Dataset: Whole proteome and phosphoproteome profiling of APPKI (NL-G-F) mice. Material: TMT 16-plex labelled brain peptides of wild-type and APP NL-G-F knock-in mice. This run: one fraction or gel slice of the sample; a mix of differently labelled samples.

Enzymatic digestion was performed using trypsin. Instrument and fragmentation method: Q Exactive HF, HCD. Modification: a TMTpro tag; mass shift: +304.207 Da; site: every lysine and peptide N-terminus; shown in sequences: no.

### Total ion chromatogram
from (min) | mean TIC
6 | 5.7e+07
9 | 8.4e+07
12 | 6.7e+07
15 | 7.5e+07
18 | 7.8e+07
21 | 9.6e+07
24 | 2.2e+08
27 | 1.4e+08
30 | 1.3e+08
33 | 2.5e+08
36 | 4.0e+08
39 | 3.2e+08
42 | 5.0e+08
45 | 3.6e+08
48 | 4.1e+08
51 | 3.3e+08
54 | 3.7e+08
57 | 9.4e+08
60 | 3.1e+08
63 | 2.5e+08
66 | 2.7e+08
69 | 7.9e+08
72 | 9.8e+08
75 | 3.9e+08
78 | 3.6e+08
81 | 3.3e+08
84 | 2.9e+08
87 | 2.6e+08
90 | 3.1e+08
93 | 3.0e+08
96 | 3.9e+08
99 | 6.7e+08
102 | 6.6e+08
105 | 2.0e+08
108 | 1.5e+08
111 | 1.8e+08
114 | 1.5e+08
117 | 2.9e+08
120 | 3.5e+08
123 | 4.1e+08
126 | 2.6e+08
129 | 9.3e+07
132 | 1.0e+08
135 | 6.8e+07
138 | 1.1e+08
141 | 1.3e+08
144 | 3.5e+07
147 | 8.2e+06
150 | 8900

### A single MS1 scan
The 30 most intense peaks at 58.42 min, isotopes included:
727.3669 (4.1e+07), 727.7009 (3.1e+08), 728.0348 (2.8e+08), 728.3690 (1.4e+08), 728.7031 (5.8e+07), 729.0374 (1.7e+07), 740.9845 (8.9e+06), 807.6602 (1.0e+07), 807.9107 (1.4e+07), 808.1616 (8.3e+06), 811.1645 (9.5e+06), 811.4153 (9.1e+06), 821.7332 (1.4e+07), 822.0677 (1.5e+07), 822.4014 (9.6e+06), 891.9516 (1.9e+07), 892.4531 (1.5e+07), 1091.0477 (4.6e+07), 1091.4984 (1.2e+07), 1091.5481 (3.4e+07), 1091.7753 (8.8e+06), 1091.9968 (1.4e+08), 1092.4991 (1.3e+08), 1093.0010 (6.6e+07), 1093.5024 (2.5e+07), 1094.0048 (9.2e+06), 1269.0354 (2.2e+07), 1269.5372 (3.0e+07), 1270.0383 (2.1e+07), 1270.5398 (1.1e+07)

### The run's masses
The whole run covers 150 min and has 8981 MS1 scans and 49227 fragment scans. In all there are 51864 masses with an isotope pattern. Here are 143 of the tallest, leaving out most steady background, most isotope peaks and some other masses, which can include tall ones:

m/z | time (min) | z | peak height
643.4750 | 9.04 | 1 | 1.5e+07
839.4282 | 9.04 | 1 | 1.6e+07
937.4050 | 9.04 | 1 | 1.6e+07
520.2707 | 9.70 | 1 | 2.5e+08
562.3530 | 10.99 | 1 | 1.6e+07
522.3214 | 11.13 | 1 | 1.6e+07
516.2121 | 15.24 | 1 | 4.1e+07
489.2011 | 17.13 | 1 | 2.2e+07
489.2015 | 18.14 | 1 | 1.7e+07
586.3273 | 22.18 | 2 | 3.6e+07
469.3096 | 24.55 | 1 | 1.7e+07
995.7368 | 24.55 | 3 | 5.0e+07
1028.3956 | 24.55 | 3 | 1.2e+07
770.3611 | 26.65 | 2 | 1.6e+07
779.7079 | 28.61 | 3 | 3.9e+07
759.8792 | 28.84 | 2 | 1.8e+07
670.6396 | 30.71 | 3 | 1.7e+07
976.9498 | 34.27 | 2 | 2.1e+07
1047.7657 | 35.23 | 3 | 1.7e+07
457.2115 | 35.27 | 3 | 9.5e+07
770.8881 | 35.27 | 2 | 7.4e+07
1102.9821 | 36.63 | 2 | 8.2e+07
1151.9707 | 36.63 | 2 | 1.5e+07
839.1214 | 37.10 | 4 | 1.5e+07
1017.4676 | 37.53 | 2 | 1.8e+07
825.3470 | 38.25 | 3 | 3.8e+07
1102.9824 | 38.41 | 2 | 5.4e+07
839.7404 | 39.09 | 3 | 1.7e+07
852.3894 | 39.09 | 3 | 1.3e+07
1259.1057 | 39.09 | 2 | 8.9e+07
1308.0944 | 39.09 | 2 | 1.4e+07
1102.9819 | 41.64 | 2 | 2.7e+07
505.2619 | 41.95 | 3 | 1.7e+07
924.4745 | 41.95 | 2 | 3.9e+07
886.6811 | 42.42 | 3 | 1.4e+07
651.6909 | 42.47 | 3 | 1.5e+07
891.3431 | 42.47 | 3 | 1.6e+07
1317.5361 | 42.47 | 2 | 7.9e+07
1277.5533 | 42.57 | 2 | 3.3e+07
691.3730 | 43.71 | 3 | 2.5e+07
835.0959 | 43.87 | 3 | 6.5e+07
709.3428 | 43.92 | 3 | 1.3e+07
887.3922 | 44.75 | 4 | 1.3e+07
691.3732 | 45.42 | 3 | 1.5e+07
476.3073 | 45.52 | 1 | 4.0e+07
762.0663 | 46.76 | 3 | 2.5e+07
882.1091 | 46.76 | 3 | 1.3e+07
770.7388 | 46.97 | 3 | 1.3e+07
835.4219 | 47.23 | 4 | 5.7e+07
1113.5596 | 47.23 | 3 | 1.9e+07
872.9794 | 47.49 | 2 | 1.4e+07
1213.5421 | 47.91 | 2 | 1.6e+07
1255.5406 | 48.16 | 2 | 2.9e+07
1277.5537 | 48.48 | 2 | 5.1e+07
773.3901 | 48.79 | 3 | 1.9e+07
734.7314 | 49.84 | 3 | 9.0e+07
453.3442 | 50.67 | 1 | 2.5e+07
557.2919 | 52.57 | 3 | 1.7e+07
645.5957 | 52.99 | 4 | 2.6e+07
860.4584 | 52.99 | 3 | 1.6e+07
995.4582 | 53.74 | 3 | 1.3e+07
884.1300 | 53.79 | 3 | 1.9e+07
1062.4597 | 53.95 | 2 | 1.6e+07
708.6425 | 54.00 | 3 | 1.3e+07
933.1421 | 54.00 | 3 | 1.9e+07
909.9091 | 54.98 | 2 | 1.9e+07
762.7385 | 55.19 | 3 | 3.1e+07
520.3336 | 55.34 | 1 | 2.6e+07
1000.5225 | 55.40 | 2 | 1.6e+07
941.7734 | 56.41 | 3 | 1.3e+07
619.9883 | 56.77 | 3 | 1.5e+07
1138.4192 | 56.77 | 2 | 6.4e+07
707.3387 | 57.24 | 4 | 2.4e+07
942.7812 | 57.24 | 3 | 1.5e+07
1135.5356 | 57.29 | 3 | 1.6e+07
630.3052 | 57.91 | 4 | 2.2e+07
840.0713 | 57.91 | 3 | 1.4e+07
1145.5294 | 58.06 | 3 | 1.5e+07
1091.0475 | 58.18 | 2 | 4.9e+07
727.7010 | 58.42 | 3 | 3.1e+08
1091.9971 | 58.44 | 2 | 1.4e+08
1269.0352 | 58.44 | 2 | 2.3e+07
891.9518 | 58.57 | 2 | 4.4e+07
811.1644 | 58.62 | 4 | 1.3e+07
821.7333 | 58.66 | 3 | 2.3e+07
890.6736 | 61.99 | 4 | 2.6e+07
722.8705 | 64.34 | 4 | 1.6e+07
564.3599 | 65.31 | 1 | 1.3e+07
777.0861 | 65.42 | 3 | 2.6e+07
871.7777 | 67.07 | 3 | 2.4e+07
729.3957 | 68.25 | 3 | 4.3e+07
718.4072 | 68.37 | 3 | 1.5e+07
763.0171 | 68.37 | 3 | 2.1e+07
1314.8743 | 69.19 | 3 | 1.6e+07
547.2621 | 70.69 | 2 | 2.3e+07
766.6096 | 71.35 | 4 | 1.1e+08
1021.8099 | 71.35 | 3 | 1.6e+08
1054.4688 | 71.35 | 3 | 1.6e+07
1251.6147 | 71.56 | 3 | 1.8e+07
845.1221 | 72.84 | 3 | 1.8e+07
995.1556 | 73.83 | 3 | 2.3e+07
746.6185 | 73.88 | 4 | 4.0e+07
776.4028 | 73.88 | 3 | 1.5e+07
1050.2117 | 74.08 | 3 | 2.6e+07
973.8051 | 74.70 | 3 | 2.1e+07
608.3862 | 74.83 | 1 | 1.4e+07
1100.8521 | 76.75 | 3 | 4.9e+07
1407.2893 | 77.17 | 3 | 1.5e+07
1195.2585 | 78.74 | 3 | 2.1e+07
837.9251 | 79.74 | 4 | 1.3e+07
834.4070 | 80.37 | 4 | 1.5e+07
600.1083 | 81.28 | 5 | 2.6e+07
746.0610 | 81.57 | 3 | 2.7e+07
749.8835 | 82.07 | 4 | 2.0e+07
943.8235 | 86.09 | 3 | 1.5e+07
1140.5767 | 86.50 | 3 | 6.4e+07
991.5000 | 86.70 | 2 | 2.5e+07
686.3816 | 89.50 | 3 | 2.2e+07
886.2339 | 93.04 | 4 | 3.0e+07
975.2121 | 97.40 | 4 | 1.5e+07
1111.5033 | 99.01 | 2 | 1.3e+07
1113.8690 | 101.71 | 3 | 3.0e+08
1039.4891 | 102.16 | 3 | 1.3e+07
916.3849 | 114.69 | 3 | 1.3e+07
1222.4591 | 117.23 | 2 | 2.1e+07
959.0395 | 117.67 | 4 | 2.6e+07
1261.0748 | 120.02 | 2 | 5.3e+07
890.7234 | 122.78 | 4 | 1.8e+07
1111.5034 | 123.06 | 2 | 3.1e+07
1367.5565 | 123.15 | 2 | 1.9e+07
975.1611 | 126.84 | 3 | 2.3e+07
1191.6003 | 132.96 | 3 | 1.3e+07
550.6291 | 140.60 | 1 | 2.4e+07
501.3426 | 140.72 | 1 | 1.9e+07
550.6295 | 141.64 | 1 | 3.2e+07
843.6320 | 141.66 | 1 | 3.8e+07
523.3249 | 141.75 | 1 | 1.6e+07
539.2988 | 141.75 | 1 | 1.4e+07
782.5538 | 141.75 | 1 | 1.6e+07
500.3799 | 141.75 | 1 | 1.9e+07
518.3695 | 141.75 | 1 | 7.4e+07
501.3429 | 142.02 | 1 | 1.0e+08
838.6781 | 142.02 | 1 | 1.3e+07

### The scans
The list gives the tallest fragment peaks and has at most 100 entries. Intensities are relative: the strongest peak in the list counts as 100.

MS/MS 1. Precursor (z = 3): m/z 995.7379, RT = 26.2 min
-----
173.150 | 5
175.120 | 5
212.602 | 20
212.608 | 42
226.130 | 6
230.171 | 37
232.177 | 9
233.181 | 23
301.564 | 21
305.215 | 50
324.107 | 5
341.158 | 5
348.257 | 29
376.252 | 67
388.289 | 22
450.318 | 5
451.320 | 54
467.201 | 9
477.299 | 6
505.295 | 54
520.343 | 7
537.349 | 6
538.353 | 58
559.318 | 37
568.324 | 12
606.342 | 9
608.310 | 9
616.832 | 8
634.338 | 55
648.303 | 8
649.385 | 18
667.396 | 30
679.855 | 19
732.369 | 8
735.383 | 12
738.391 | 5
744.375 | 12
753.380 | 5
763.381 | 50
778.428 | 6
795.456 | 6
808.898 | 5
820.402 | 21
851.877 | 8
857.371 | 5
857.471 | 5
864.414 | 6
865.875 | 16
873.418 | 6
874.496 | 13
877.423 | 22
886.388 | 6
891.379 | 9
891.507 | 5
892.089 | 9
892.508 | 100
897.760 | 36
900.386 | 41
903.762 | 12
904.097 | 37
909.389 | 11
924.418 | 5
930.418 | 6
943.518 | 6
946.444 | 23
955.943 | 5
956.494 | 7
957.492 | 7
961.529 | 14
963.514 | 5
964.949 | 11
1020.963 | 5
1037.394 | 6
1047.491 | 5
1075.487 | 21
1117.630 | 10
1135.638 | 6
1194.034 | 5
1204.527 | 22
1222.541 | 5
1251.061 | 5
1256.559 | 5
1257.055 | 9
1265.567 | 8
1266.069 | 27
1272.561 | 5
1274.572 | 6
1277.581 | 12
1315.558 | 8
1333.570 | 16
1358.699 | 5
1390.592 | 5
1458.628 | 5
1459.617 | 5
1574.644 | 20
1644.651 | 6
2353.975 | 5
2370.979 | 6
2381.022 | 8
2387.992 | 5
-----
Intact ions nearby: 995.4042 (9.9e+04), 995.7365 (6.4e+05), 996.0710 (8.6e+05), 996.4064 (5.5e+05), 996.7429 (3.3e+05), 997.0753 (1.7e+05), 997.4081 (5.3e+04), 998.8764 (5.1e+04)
Putative IDs:
  AEEEGGS(+79.97)EEEGS(+79.97)DRS(+79.97)PQESK (95%)
Interpreted peaks: 451.320 is y1 +K | 538.353 is y2 +S | 667.396 is y3 +E | 795.456 is y4 +Q | 892.508 is y5 +P | 608.310 is y7(2+) +RS(+79.97) | 376.252 is b1 +A | 505.295 is b2 +E | 634.338 is b3 +E | 763.381 is b4 +E | 820.402 is b5 +G | 877.423 is b6 +G | 520.343 is y2-18 | 649.385 is y3-18 | 778.428 is y4-17 | 874.496 is y5-18 | 961.529 is y6-98 | 1117.630 is y7-98 | 559.318 is y7-98(2+) | 616.832 is y8-98(2+) | 946.444 is b7-98 | 1075.487 is b8-98 | 1204.527 is b9-98 | 1333.570 is b10-98 | 1390.592 is b11-98 | 348.257 is a1 | 477.299 is a2 | 606.342 is a3 | 735.383 is a4 | 324.107 is int RS(+79.97) | 305.215 is intact tag

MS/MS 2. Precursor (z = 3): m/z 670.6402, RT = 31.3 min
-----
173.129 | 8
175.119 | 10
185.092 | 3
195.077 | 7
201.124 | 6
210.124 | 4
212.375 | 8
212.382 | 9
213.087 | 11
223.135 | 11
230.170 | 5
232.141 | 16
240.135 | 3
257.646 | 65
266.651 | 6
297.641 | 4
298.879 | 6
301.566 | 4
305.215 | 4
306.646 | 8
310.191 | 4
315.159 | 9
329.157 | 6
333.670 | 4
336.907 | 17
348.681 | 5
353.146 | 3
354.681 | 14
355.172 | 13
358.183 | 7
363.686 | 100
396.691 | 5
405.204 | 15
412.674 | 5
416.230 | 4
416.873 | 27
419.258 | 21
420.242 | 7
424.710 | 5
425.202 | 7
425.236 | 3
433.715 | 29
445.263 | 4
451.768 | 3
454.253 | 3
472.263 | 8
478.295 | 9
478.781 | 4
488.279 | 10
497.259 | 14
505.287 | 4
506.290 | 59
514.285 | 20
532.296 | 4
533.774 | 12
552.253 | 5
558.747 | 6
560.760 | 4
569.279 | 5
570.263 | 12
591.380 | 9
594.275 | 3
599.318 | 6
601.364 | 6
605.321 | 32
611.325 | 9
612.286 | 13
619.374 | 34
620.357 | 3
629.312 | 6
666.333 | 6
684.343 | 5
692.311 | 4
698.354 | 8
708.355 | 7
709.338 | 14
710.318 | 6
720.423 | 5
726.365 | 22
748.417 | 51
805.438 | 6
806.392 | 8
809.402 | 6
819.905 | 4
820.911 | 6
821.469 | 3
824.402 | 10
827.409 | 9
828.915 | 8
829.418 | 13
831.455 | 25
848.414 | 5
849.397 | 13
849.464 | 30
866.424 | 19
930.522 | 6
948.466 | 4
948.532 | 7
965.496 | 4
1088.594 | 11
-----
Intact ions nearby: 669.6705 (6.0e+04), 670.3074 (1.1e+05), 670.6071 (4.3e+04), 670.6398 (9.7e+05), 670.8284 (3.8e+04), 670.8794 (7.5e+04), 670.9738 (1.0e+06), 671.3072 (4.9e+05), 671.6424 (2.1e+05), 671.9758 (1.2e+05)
Putative IDs:
  NSLETVGT(+79.97)PDS(+79.97)GRGR (99%)
Interpreted peaks: 175.119 is y1 +R | 232.141 is y2 +G | 445.263 is y4 +GR | 223.135 is y4(2+) | 412.674 is y7(2+) +PDS(+79.97) | 419.258 is b1 +N | 506.290 is b2 +S | 619.374 is b3 +L | 748.417 is b4 +E | 849.464 is b5 +T | 948.532 is b6 +V | 514.285 is y5-98 | 257.646 is y5-98(2+) | 629.312 is y6-98 | 315.159 is y6-98(2+) | 726.365 is y7-98 | 363.686 is y7-98(2+) | 488.279 is b2-18 | 601.364 is b3-18 | 831.455 is b5-18 | 930.522 is b6-18 | 1088.594 is b8-98 | 478.295 is a2 | 591.380 is a3 | 720.423 is a4 | 821.469 is a5 | 173.129 is int SL-28 | 185.092 is int PD-28 | 201.124 is int SL | 213.087 is int PD | 305.215 is intact tag

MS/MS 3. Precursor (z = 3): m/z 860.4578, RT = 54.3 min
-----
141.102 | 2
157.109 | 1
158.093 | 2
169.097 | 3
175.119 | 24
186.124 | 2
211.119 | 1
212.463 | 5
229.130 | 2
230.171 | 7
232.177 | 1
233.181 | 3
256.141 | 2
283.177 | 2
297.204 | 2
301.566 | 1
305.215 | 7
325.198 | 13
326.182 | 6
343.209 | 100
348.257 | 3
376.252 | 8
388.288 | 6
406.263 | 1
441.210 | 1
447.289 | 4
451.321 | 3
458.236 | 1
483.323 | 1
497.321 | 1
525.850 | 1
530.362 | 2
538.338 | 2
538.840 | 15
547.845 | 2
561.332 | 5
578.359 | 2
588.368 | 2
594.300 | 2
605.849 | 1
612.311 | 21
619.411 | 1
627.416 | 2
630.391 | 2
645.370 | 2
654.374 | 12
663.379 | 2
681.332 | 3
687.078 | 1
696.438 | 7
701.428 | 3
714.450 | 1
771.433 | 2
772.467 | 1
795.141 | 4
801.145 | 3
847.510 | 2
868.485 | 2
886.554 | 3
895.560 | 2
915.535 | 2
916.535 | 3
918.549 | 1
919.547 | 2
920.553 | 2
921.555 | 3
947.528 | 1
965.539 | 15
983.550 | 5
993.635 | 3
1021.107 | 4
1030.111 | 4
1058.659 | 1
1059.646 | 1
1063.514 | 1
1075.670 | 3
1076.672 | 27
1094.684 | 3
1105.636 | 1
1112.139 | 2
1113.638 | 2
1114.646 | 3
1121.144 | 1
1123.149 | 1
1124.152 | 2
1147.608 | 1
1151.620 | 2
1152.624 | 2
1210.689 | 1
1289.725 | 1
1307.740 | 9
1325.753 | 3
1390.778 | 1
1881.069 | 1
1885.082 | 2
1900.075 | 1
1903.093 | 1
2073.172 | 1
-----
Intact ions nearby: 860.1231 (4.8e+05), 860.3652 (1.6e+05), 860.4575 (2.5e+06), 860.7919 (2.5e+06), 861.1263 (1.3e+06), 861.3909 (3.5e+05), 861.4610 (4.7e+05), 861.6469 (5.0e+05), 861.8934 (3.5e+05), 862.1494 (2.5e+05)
Putative IDs:
  AANKT(+79.97)PPKS(+79.97)PGDPAR (99%)
Interpreted peaks: 175.119 is y1 +R | 343.209 is y3 +PA | 458.236 is y4 +D | 612.311 is y6 +PG | 376.252 is b1 +A | 447.289 is b2 +A | 561.332 is b3 +N | 993.635 is b4 +K | 497.321 is b4(2+) | 157.109 is y1-18 | 158.093 is y1-17 | 229.130 is y2-17 | 325.198 is y3-18 | 326.182 is y3-17 | 441.210 is y4-17 | 594.300 is y6-18 | 681.332 is y7-98 | 1113.638 is y8-98 | 1210.689 is y9-98 | 605.849 is y9-98(2+) | 1307.740 is y10-98 | 654.374 is y10-98(2+) | 1076.672 is b5-98 | 538.840 is b5-98(2+) | 348.257 is a1 | 141.102 is int PA-28 | 169.097 is int PA | 530.362 is int PK | 627.416 is int PPK | 305.215 is intact tag | 1114.646 is y8-98 M+1

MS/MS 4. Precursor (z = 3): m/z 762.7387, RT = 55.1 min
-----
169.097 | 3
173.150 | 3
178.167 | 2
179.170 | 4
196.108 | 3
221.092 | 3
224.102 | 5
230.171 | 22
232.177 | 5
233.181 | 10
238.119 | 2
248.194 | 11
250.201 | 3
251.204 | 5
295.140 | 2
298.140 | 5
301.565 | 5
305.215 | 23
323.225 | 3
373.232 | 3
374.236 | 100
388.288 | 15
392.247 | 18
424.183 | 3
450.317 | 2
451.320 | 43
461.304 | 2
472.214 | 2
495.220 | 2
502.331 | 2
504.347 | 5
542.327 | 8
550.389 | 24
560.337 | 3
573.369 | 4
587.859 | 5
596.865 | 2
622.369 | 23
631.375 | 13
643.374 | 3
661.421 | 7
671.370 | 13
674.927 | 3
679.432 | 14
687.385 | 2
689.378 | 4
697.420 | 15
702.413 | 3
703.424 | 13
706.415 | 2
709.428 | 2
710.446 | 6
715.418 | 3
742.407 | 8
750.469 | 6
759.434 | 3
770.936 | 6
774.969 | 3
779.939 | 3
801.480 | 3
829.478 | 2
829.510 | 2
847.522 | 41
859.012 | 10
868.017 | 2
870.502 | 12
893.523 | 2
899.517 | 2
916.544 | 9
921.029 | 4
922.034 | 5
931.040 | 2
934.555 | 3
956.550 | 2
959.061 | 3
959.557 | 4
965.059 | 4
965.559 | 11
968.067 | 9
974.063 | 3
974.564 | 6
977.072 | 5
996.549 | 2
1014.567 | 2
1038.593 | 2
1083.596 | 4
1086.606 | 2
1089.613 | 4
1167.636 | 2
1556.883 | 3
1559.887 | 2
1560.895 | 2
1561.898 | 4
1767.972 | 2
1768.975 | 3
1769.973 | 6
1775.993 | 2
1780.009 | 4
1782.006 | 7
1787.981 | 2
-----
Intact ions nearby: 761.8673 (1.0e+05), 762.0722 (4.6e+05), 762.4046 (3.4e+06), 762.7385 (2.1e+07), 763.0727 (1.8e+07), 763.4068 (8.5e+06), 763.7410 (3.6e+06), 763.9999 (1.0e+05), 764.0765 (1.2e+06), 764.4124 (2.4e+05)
Putative IDs:
  S(+79.97)PAEAKS(+79.97)PAEVK (99%)
Interpreted peaks: 451.320 is y1 +K | 550.389 is y2 +V | 679.432 is y3 +E | 750.469 is y4 +A | 847.522 is y5 +P | 759.434 is y8(2+) +AKS(+79.97) | 472.214 is b1 +S(+79.97) | 661.421 is y3-18 | 829.510 is y5-18 | 916.544 is y6-98 | 674.927 is y7-98(2+) | 710.446 is y8-98(2+) | 774.969 is y9-98(2+) | 859.012 is y11-98(2+) | 542.327 is b3-98 | 671.370 is b4-98 | 742.407 is b5-98 | 587.859 is b6-98(2+) | 298.140 is int PAE | 801.480 is int PAEAK | 305.215 is intact tag

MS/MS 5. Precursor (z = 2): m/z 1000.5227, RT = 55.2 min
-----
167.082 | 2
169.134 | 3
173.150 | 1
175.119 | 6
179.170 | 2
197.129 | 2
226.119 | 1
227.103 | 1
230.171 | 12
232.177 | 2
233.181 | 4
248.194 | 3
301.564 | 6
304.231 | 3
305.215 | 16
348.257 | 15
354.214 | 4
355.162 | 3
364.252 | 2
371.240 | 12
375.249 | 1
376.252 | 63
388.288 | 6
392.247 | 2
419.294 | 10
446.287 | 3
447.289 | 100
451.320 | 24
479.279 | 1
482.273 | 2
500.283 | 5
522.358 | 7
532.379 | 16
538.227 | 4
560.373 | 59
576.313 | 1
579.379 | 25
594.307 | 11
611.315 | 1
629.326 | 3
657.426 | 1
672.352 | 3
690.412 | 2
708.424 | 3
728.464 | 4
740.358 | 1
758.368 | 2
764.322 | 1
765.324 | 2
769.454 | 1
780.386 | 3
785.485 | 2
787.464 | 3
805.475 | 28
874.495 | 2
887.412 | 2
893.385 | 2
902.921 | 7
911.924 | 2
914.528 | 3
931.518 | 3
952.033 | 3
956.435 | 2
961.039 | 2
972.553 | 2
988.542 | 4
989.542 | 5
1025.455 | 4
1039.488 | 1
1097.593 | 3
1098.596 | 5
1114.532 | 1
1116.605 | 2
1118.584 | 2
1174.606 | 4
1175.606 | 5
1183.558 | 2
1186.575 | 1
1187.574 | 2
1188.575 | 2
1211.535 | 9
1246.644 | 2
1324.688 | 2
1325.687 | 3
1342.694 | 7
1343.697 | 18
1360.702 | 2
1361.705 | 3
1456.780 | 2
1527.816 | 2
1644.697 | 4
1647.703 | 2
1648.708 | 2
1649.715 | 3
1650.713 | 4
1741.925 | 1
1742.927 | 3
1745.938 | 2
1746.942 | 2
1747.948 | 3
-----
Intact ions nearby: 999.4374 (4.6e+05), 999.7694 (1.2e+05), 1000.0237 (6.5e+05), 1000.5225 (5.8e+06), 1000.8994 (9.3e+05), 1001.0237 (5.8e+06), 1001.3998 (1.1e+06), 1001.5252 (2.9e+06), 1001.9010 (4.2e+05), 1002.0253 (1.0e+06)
Putative IDs:
  AALPAGEGGS(+79.97)PEGAK (99%)
Interpreted peaks: 451.320 is y1 +K | 522.358 is y2 +A | 579.379 is y3 +G | 708.424 is y4 +E | 805.475 is y5 +P | 376.252 is b1 +A | 447.289 is b2 +A | 560.373 is b3 +L | 657.426 is b4 +P | 728.464 is b5 +A | 785.485 is b6 +G | 914.528 is b7 +E | 690.412 is y4-18 | 787.464 is y5-18 | 874.495 is y6-98 | 931.518 is y7-98 | 988.542 is y8-98 | 1174.606 is y10-98 | 1342.694 is y12-98 | 1097.593 is b10-98 | 348.257 is a1 | 419.294 is a2 | 532.379 is a3 | 226.119 is int PAG | 227.103 is int PE | 355.162 is int PAGE | 305.215 is intact tag | 989.542 is y8-98 M+1 | 1175.606 is y10-98 M+1

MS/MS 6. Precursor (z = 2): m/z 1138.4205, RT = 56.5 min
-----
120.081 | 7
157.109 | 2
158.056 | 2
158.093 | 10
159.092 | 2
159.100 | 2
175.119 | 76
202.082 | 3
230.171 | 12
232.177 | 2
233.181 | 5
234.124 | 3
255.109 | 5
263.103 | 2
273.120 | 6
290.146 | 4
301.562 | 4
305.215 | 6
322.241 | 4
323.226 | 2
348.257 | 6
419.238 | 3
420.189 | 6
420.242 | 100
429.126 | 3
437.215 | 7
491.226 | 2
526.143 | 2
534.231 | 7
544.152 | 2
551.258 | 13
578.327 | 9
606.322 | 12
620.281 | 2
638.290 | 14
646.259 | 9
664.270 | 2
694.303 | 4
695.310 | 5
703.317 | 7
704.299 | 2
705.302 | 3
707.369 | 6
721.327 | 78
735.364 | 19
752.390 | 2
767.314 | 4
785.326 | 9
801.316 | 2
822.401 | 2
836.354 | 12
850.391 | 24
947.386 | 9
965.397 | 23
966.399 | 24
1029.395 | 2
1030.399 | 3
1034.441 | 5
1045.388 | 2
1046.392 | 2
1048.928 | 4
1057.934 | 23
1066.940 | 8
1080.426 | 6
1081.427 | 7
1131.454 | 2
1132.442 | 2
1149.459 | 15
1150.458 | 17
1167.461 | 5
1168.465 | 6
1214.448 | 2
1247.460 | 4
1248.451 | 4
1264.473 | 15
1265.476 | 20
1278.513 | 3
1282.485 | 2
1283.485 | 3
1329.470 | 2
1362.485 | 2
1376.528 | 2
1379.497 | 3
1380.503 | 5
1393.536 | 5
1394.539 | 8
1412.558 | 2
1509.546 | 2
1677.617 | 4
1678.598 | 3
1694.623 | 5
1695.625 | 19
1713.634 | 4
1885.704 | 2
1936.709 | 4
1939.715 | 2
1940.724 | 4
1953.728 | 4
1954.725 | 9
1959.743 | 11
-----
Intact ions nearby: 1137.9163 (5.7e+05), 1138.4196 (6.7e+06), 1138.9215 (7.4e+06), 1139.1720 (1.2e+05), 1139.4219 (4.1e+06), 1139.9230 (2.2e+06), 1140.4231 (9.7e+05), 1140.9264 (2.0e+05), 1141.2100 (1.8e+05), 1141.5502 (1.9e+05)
Putative IDs:
  DWEDDS(+79.97)DEDM(+15.99)SNFDR (99%)
Interpreted peaks: 175.119 is y1 +R | 290.146 is y2 +D | 437.215 is y3 +F | 551.258 is y4 +N | 638.290 is y5 +S | 785.326 is y6 +M(+15.99) | 1029.395 is y8 +ED | 420.242 is b1 +D | 606.322 is b2 +W | 735.364 is b3 +E | 850.391 is b4 +D | 157.109 is y1-18 | 158.093 is y1-17 | 273.120 is y2-17 | 420.189 is y3-17 | 534.231 is y4-17 | 620.281 is y5-18 | 721.327 is y6-64 | 767.314 is y6-18 | 836.354 is y7-64 | 965.397 is y8-64 | 1080.426 is y9-64 | 1034.441 is b6-98 | 1149.459 is b7-98 | 1278.513 is b8-98 | 1393.536 is b9-98 | 578.327 is a2 | 707.369 is a3 | 822.401 is a4 | 202.082 is int SN | 263.103 is int FD | 120.081 is imm(F) | 159.092 is imm(W) | 305.215 is intact tag | 966.399 is y8-64 M+1 | 1030.399 is y8 M+1 | 1081.427 is y9-64 M+1 | 1150.458 is b7-98 M+1

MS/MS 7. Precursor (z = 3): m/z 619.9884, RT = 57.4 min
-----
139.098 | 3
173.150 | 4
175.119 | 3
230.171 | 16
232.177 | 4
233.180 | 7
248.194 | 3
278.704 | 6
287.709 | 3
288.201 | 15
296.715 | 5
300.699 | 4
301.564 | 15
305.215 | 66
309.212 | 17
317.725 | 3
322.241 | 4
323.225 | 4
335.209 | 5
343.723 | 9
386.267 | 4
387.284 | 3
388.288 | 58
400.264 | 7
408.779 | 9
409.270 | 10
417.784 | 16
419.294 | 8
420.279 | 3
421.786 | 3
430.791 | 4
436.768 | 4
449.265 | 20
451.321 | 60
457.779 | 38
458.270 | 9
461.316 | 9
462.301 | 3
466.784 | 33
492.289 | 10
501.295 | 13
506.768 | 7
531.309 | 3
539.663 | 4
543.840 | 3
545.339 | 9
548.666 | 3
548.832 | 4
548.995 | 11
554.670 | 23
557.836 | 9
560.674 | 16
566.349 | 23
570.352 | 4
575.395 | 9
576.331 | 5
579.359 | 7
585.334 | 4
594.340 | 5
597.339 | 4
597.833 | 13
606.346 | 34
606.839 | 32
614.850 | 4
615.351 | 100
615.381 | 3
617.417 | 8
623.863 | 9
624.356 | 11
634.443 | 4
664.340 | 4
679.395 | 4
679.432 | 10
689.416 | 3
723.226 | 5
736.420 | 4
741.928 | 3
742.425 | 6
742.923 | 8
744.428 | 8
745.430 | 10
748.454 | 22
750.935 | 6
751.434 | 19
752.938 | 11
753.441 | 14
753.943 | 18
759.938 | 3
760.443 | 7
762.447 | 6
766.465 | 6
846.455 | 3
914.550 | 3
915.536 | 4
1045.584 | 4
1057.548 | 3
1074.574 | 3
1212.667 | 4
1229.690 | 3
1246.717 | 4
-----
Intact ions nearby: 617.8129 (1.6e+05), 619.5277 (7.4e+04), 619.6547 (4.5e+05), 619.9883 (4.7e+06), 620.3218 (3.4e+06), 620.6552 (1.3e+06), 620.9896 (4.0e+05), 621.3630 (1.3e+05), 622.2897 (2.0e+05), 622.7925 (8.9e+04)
Putative IDs:
  RRS(+79.97)LDS(+79.97)LDK (65%)
  RRS(+79.97)LDS(+79.97)IDK (30%)
Interpreted peaks (first sequence): 451.321 is y1 +K | 566.349 is y2 +D | 679.432 is y3 +L | 461.316 is b1 +R | 617.417 is b2 +R | 309.212 is b2(2+) | 506.768 is b5(2+) +S(+79.97)LD | 748.454 is y4-98 | 300.699 is b2-17(2+) | 343.723 is b3-98(2+) | 400.264 is b4-98(2+) | 914.550 is b5-98 | 457.779 is b5-98(2+) | 305.215 is intact tag

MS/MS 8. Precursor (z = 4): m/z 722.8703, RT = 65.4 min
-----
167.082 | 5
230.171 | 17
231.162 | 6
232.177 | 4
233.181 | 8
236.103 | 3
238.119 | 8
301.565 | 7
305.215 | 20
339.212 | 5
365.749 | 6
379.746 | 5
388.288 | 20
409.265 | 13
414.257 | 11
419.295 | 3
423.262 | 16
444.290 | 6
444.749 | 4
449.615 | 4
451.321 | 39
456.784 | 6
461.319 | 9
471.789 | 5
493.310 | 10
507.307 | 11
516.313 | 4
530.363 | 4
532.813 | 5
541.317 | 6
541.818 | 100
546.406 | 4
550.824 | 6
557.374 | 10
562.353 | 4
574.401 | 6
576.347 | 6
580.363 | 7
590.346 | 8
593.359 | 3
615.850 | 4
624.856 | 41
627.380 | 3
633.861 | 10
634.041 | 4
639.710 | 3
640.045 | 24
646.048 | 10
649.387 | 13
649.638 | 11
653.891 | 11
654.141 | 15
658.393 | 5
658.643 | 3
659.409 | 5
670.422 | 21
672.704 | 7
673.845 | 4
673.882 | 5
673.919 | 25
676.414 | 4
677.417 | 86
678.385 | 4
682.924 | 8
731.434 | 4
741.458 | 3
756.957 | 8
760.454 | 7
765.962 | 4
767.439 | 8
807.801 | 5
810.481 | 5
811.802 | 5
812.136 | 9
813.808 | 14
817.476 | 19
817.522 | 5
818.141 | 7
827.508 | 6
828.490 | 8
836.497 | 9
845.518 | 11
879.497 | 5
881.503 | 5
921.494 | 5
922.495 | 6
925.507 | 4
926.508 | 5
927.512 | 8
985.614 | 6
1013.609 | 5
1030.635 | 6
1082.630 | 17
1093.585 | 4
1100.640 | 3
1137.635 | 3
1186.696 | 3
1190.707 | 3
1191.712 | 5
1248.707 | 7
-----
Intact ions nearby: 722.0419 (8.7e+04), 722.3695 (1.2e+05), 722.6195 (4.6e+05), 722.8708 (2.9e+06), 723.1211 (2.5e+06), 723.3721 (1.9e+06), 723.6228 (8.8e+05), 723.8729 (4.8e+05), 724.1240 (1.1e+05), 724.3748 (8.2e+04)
Putative IDs:
  RLPSSPAS(+79.97)PS(+79.97)PKGT(+79.97)PEK (98%)
Interpreted peaks: 451.321 is y1 +K | 580.363 is y2 +E | 677.417 is y3 +P | 339.212 is y3(2+) | 649.638 is y11(3+) | 461.319 is b1 +R | 231.162 is b1(2+) | 574.401 is b2 +L | 379.746 is b4(2+) +PS | 845.518 is b5 +S | 423.262 is b5(2+) | 471.789 is b6(2+) +P | 1013.609 is b7 +A | 507.307 is b7(2+) | 562.353 is y2-18 | 659.409 is y3-18 | 760.454 is y4-98 | 817.476 is y5-98 | 673.919 is y7-98(2+) | 557.374 is b2-17 | 741.458 is b4-17 | 827.508 is b5-18 | 828.490 is b5-17 | 414.257 is b5-18(2+) | 1082.630 is b8-98 | 541.818 is b8-98(2+) | 590.346 is b9-98(2+) | 673.845 is b10-98(2+) | 546.406 is a2 | 817.522 is a5 | 985.614 is a7 | 530.363 is int PK | 305.215 is intact tag

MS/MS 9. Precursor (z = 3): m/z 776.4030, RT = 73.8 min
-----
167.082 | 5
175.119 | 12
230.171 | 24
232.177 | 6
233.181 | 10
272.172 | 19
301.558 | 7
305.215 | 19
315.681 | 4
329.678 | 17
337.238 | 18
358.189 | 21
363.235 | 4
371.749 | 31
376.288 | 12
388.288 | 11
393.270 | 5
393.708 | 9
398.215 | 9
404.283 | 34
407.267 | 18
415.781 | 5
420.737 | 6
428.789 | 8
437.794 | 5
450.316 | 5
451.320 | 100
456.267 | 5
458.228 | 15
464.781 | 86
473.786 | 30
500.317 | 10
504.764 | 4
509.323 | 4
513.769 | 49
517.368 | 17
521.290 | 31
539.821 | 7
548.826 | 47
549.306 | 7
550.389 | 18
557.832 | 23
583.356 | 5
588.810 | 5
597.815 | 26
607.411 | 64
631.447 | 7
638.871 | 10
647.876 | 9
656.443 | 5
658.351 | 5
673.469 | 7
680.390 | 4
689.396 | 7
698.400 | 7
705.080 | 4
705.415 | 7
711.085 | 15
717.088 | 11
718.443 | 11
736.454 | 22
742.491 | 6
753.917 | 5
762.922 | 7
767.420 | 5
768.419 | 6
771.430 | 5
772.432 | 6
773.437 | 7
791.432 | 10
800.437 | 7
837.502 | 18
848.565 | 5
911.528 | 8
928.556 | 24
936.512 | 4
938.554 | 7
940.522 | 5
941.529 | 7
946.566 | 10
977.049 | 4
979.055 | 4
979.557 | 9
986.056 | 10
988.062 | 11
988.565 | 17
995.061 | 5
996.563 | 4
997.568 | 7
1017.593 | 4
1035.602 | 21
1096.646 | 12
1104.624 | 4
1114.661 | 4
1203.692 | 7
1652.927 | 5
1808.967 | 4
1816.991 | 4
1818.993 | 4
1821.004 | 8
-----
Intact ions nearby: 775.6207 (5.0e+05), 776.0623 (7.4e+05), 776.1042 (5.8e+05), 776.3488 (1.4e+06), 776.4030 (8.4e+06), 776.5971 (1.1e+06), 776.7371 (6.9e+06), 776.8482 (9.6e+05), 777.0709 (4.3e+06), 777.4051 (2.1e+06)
Putative IDs:
  VIRS(+79.97)ADVS(+79.97)PTTEGVK (99%)
Interpreted peaks: 451.320 is y1 +K | 550.389 is y2 +V | 607.411 is y3 +G | 736.454 is y4 +E | 837.502 is y5 +T | 938.554 is y6 +T | 1035.602 is y7 +P | 404.283 is b1 +V | 517.368 is b2 +I | 673.469 is b3 +R | 337.238 is b3(2+) | 420.737 is b4(2+) +S(+79.97) | 513.769 is b6(2+) +AD | 718.443 is y4-18 | 1017.593 is y7-18 | 1104.624 is y8-98 | 1203.692 is y9-98 | 656.443 is b3-17 | 742.491 is b4-98 | 371.749 is b4-98(2+) | 407.267 is b5-98(2+) | 928.556 is b6-98 | 464.781 is b6-98(2+) | 504.764 is b6-18(2+) | 597.815 is b8-98(2+) | 376.288 is a1 | 305.215 is intact tag

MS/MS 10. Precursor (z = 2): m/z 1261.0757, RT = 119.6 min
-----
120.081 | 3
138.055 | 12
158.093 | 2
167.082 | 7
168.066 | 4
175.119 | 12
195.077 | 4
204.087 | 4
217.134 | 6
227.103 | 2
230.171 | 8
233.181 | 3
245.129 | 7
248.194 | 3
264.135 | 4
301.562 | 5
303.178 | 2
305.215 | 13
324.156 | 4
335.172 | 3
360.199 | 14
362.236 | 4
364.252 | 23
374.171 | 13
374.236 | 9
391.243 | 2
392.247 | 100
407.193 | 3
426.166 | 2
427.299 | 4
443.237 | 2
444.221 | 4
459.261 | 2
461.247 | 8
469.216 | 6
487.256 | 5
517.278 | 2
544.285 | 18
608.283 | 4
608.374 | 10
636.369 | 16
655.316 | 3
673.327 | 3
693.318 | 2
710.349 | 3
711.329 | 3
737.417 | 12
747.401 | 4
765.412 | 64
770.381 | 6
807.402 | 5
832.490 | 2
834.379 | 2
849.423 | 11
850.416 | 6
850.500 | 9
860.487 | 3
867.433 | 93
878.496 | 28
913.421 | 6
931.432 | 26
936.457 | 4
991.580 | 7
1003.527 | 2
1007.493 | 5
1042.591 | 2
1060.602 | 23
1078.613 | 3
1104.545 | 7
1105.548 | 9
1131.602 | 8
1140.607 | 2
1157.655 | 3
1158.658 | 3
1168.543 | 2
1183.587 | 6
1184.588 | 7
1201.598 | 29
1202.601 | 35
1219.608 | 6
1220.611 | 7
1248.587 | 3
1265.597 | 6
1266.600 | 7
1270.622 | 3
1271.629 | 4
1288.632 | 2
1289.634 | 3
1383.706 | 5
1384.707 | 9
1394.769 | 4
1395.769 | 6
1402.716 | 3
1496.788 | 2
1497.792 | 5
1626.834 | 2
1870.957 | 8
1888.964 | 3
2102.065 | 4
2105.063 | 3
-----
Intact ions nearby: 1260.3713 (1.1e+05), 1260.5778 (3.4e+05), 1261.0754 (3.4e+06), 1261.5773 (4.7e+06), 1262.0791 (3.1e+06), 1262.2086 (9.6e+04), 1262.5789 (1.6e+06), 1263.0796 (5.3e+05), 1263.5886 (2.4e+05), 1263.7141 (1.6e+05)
Putative IDs:
  SPFEIIS(+79.97)PPAS(+79.97)PPEM(+15.99)TGQR (99%)
Interpreted peaks: 175.119 is y1 +R | 303.178 is y2 +Q | 360.199 is y3 +G | 461.247 is y4 +T | 608.283 is y5 +M(+15.99) | 834.379 is y7 +PE | 931.432 is y8 +P | 392.247 is b1 +S | 636.369 is b3 +PF | 765.412 is b4 +E | 878.496 is b5 +I | 991.580 is b6 +I | 158.093 is y1-17 | 443.237 is y4-18 | 444.221 is y4-17 | 544.285 is y5-64 | 673.327 is y6-64 | 770.381 is y7-64 | 867.433 is y8-64 | 913.421 is y8-18 | 1168.543 is y11-98 | 1265.597 is y12-98 | 747.401 is b4-18 | 860.487 is b5-18 | 1060.602 is b7-98 | 1157.655 is b8-98 | 364.252 is a1 | 608.374 is a3 | 737.417 is a4 | 850.500 is a5 | 217.134 is int PF-28 | 227.103 is int PE | 245.129 is int PF | 324.156 is int PPE | 374.171 is int PFE | 487.256 is int PFEI | 120.081 is imm(F) | 305.215 is intact tag | 1158.658 is b8-98 M+1 | 1266.600 is y12-98 M+1

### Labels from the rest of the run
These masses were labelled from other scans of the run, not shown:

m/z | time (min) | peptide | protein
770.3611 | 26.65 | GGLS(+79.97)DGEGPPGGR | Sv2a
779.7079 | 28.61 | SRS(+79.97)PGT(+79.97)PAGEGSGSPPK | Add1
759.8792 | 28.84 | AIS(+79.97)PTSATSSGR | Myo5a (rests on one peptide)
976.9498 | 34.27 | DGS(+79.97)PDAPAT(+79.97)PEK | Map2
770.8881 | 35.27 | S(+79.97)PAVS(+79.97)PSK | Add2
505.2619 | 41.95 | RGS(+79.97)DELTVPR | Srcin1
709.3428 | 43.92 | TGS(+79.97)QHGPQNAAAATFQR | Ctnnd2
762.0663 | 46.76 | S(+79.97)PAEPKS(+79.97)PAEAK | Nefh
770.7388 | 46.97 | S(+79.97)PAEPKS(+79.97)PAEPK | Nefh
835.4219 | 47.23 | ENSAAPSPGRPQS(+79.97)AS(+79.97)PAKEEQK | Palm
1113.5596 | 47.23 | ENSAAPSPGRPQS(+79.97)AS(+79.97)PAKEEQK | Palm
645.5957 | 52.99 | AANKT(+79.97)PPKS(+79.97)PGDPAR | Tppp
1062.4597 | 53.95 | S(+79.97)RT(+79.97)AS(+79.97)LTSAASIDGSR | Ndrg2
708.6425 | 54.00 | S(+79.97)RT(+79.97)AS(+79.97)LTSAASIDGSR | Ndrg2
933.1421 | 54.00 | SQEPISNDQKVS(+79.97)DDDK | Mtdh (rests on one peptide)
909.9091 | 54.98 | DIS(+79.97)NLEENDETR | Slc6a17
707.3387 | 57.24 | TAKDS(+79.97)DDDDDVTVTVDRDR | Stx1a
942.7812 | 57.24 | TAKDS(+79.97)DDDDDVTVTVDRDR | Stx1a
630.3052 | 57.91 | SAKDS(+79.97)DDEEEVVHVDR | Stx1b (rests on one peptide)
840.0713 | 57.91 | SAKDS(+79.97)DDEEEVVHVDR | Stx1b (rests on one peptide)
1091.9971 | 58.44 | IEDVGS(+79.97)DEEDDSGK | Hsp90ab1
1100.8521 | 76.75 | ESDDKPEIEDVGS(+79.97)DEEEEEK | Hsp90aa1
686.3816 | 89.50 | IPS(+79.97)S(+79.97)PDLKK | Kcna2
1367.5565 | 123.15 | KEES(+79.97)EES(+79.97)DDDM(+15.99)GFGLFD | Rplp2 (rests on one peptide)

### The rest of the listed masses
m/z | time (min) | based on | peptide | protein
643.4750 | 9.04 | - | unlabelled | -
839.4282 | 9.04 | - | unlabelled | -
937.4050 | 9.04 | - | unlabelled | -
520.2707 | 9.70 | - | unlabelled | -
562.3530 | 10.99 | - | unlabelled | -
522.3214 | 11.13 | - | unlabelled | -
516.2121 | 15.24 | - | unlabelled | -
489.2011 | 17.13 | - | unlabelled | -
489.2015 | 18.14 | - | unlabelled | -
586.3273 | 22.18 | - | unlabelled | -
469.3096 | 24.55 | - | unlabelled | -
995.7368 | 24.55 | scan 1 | AEEEGGS(+79.97)EEEGS(+79.97)DRS(+79.97)PQESK | Nefm
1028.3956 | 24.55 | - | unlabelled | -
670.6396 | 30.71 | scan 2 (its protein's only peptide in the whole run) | NSLETVGT(+79.97)PDS(+79.97)GRGR | Syt7 (or a close relative) (rests on one peptide)
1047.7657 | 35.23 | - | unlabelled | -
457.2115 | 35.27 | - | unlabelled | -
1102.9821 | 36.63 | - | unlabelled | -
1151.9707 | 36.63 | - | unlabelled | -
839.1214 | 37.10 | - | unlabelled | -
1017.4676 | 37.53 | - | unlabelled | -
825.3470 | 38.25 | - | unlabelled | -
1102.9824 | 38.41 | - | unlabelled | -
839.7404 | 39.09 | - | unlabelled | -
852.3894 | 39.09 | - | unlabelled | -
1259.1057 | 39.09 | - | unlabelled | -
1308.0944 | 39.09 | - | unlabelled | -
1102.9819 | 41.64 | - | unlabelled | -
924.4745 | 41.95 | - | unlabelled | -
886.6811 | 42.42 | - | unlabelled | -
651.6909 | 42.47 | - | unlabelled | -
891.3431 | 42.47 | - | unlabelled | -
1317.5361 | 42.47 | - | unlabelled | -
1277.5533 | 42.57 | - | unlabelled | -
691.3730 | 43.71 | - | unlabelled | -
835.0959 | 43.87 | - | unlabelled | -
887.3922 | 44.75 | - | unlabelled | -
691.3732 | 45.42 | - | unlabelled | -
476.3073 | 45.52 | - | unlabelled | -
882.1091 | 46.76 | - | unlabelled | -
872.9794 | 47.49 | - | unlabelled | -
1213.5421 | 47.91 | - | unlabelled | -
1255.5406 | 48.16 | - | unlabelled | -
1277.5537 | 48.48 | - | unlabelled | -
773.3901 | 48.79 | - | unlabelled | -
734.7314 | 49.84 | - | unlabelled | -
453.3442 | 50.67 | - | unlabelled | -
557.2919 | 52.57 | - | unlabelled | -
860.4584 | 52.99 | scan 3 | AANKT(+79.97)PPKS(+79.97)PGDPAR | Tppp
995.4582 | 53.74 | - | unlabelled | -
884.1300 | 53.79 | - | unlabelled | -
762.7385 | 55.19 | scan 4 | S(+79.97)PAEAKS(+79.97)PAEVK | Nefh
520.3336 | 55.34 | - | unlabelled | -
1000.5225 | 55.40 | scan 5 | AALPAGEGGS(+79.97)PEGAK | Amph
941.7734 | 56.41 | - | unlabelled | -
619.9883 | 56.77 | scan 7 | RRS(+79.97)LDS(+79.97)LDK (I or L uncertain) | Fry
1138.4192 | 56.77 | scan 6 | DWEDDS(+79.97)DEDM(+15.99)SNFDR | Ptges3
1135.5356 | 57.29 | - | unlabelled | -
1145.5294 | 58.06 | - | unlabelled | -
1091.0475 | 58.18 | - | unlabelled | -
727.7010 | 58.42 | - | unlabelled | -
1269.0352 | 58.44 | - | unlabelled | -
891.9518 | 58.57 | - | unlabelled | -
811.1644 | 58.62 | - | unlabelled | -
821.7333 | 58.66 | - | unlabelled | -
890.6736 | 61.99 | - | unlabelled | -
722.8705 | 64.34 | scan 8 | RLPSSPAS(+79.97)PS(+79.97)PKGT(+79.97)PEK | Epb41l1
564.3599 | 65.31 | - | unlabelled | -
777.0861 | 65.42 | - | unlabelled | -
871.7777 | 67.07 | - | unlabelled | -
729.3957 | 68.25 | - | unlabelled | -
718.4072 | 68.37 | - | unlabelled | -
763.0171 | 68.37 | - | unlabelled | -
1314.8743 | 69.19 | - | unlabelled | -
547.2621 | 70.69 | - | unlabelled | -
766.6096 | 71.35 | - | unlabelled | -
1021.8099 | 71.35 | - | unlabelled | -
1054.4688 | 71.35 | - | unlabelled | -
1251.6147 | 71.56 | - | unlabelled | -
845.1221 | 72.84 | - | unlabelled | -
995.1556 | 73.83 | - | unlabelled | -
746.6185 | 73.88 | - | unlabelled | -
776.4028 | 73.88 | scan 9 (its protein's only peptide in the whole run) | VIRS(+79.97)ADVS(+79.97)PTTEGVK | Trim2 (rests on one peptide)
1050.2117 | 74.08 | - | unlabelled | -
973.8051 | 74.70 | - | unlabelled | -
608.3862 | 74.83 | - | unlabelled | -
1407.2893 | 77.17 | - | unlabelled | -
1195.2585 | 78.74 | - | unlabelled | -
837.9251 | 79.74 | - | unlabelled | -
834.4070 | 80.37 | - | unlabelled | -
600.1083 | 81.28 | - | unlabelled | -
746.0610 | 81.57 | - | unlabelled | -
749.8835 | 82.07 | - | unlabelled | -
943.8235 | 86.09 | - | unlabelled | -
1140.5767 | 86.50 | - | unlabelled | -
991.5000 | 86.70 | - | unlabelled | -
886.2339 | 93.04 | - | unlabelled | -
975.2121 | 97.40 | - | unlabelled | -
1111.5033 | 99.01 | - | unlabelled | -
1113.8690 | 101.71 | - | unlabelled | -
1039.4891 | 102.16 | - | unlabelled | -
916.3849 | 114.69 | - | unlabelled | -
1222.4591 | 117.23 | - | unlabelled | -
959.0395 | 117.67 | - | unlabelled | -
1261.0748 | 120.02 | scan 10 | SPFEIIS(+79.97)PPAS(+79.97)PPEM(+15.99)TGQR | Map1a
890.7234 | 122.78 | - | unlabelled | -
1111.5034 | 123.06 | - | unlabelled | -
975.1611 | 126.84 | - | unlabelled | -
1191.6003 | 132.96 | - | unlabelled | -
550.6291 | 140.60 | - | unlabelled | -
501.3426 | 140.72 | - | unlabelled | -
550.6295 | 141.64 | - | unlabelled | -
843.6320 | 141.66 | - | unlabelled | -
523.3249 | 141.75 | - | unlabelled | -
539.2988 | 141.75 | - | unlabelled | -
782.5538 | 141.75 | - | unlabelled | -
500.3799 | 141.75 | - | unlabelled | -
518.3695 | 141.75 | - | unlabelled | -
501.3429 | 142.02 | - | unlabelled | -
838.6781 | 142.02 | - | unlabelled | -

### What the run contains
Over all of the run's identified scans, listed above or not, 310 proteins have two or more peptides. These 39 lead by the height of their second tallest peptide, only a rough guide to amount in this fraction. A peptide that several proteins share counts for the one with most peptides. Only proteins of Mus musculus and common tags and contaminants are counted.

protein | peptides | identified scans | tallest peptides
Neurofilament heavy polypeptide (Nefh, P19246) | 19 | 63 | 3.1e+07 2.5e+07 1.3e+07
Neurofilament light polypeptide (Nefl, P08551) | 4 | 21 | 4.9e+07 2.0e+07 1.1e+07
Spectrin beta chain, non-erythrocytic 1 (Sptbn1, Q62261) | 8 | 64 | 3.1e+08 1.5e+07 2.8e+06
Dihydropyrimidinase-related protein 2 (Dpysl2, A0AAQ4VMY7) | 6 | 38 | 6.5e+07 1.3e+07 8.0e+06
Microtubule-associated protein 1A (Map1a, Q9QYR6) | 18 | 55 | 5.3e+07 1.1e+07 9.0e+06
Myc box-dependent-interacting protein 1 (Bin1, O08539) | 2 | 11 | 1.3e+07 1.1e+07
Microtubule-associated protein 2 (Map2, P20357) | 19 | 92 | 2.1e+07 9.1e+06 8.8e+06
Beta-adducin (Add2, Q9QYB8) | 8 | 37 | 7.4e+07 9.0e+06 3.8e+06
Ankyrin-2 (Ank2, Q8C8R3) | 13 | 35 | 2.6e+07 7.6e+06 3.1e+06
Erythrocyte membrane protein band 4.1 like 1 (Epb41l1, E9PV14) | 9 | 30 | 1.6e+07 6.6e+06 1.0e+06
Neurofilament medium polypeptide (Nefm, P08553) | 9 | 24 | 5.0e+07 5.6e+06 5.0e+06
Sodium-dependent neutral amino acid transporter SLC6A17 (Slc6a17, Q8BJI1) | 2 | 11 | 1.9e+07 5.4e+06
Syntaxin-1A (Stx1a, O35526) | 5 | 9 | 1.5e+07 5.4e+06 5.3e+05
Microtubule-associated protein 1B (Map1b, P14873) | 17 | 36 | 8.6e+06 5.3e+06 4.3e+06
Serine/arginine repetitive matrix protein 1 (Srrm1, Q52KI8) | 15 | 96 | 6.1e+06 5.1e+06 4.2e+06
Heat shock protein HSP 90-alpha (Hsp90aa1, P07901) | 8 | 10 | 4.9e+07 4.9e+06 2.3e+06
Solute carrier family 12 member 5 (Slc12a5, Q91V14) | 3 | 8 | 7.4e+06 4.0e+06 5.0e+05
Microtubule-associated protein tau (Mapt, P10637) | 13 | 75 | 4.1e+06 3.8e+06 2.3e+06
Atlastin-1 (Atl1, Q8BH66) | 2 | 7 | 9.6e+06 3.6e+06
Clathrin coat assembly protein AP180 (Snap91, Q61548) | 2 | 10 | 1.6e+07 3.2e+06
Tubulin polymerization-promoting protein (Tppp, Q7TQD2) | 4 | 13 | 2.6e+07 3.1e+06 0
Dematin (Dmtn, Q9WV69) | 5 | 16 | 1.1e+07 2.8e+06 2.5e+05
Disks large-associated protein 1 (Dlgap1, Q9D415) | 4 | 10 | 1.1e+07 2.7e+06 9.7e+04
Disks large-associated protein 2 (Dlgap2, Q8BJ42) | 5 | 10 | 1.1e+07 2.4e+06 0
SRC kinase signaling inhibitor 1 (Srcin1, Q9QWI6) | 8 | 26 | 1.7e+07 2.3e+06 1.6e+06
Apoptotic chromatin condensation inducer in the nucleus (Acin1, Q9JIX8) | 3 | 7 | 6.1e+06 2.3e+06 0
Coiled-coil and C2 domain-containing protein 1A (Cc2d1a, Q8K1A6) | 2 | 3 | 2.5e+06 2.3e+06
Excitatory amino acid transporter 2 (Slc1a2, P43006) | 5 | 19 | 4.2e+06 2.0e+06 1.5e+06
Splicing factor, arginine/serine-rich 19 (Scaf1, Q5U4C3) | 3 | 6 | 3.6e+06 1.9e+06 3.5e+05
SH3-containing GRB2-like protein 3-interacting protein 1 (Sgip1, Q8VD37) | 7 | 27 | 3.7e+06 1.8e+06 8.3e+05
Potassium voltage-gated channel subfamily B member 1 (Kcnb1, Q03717) | 4 | 8 | 3.2e+06 1.8e+06 5.1e+05
RalA-binding protein 1 (Ralbp1, Q62172) | 2 | 5 | 3.4e+06 1.8e+06
Ral GTPase-activating protein subunit beta (Ralgapb, Q8BQZ4) | 2 | 5 | 2.0e+06 1.7e+06
Tau-tubulin kinase 1 (Ttbk1, Q6PCN3) | 3 | 3 | 3.7e+06 1.7e+06 2.9e+05
Protein bassoon (Bsn, O88737) | 10 | 32 | 1.3e+07 1.6e+06 7.3e+05
Alpha-adducin (Add1, Q9QYC0) | 7 | 30 | 3.9e+07 1.5e+06 2.6e+05
1-phosphatidylinositol 4,5-bisphosphate phosphodiesterase beta-1 (Plcb1, Q9Z1B3) | 4 | 18 | 1.4e+07 1.5e+06 6.2e+05
Stathmin (Stmn1, P54227) | 4 | 14 | 6.7e+06 1.5e+06 5.2e+05
Calmodulin-1 (Calm1, P0DP26) (or a close relative) | 4 | 5 | 2.1e+06 1.5e+06 4.7e+05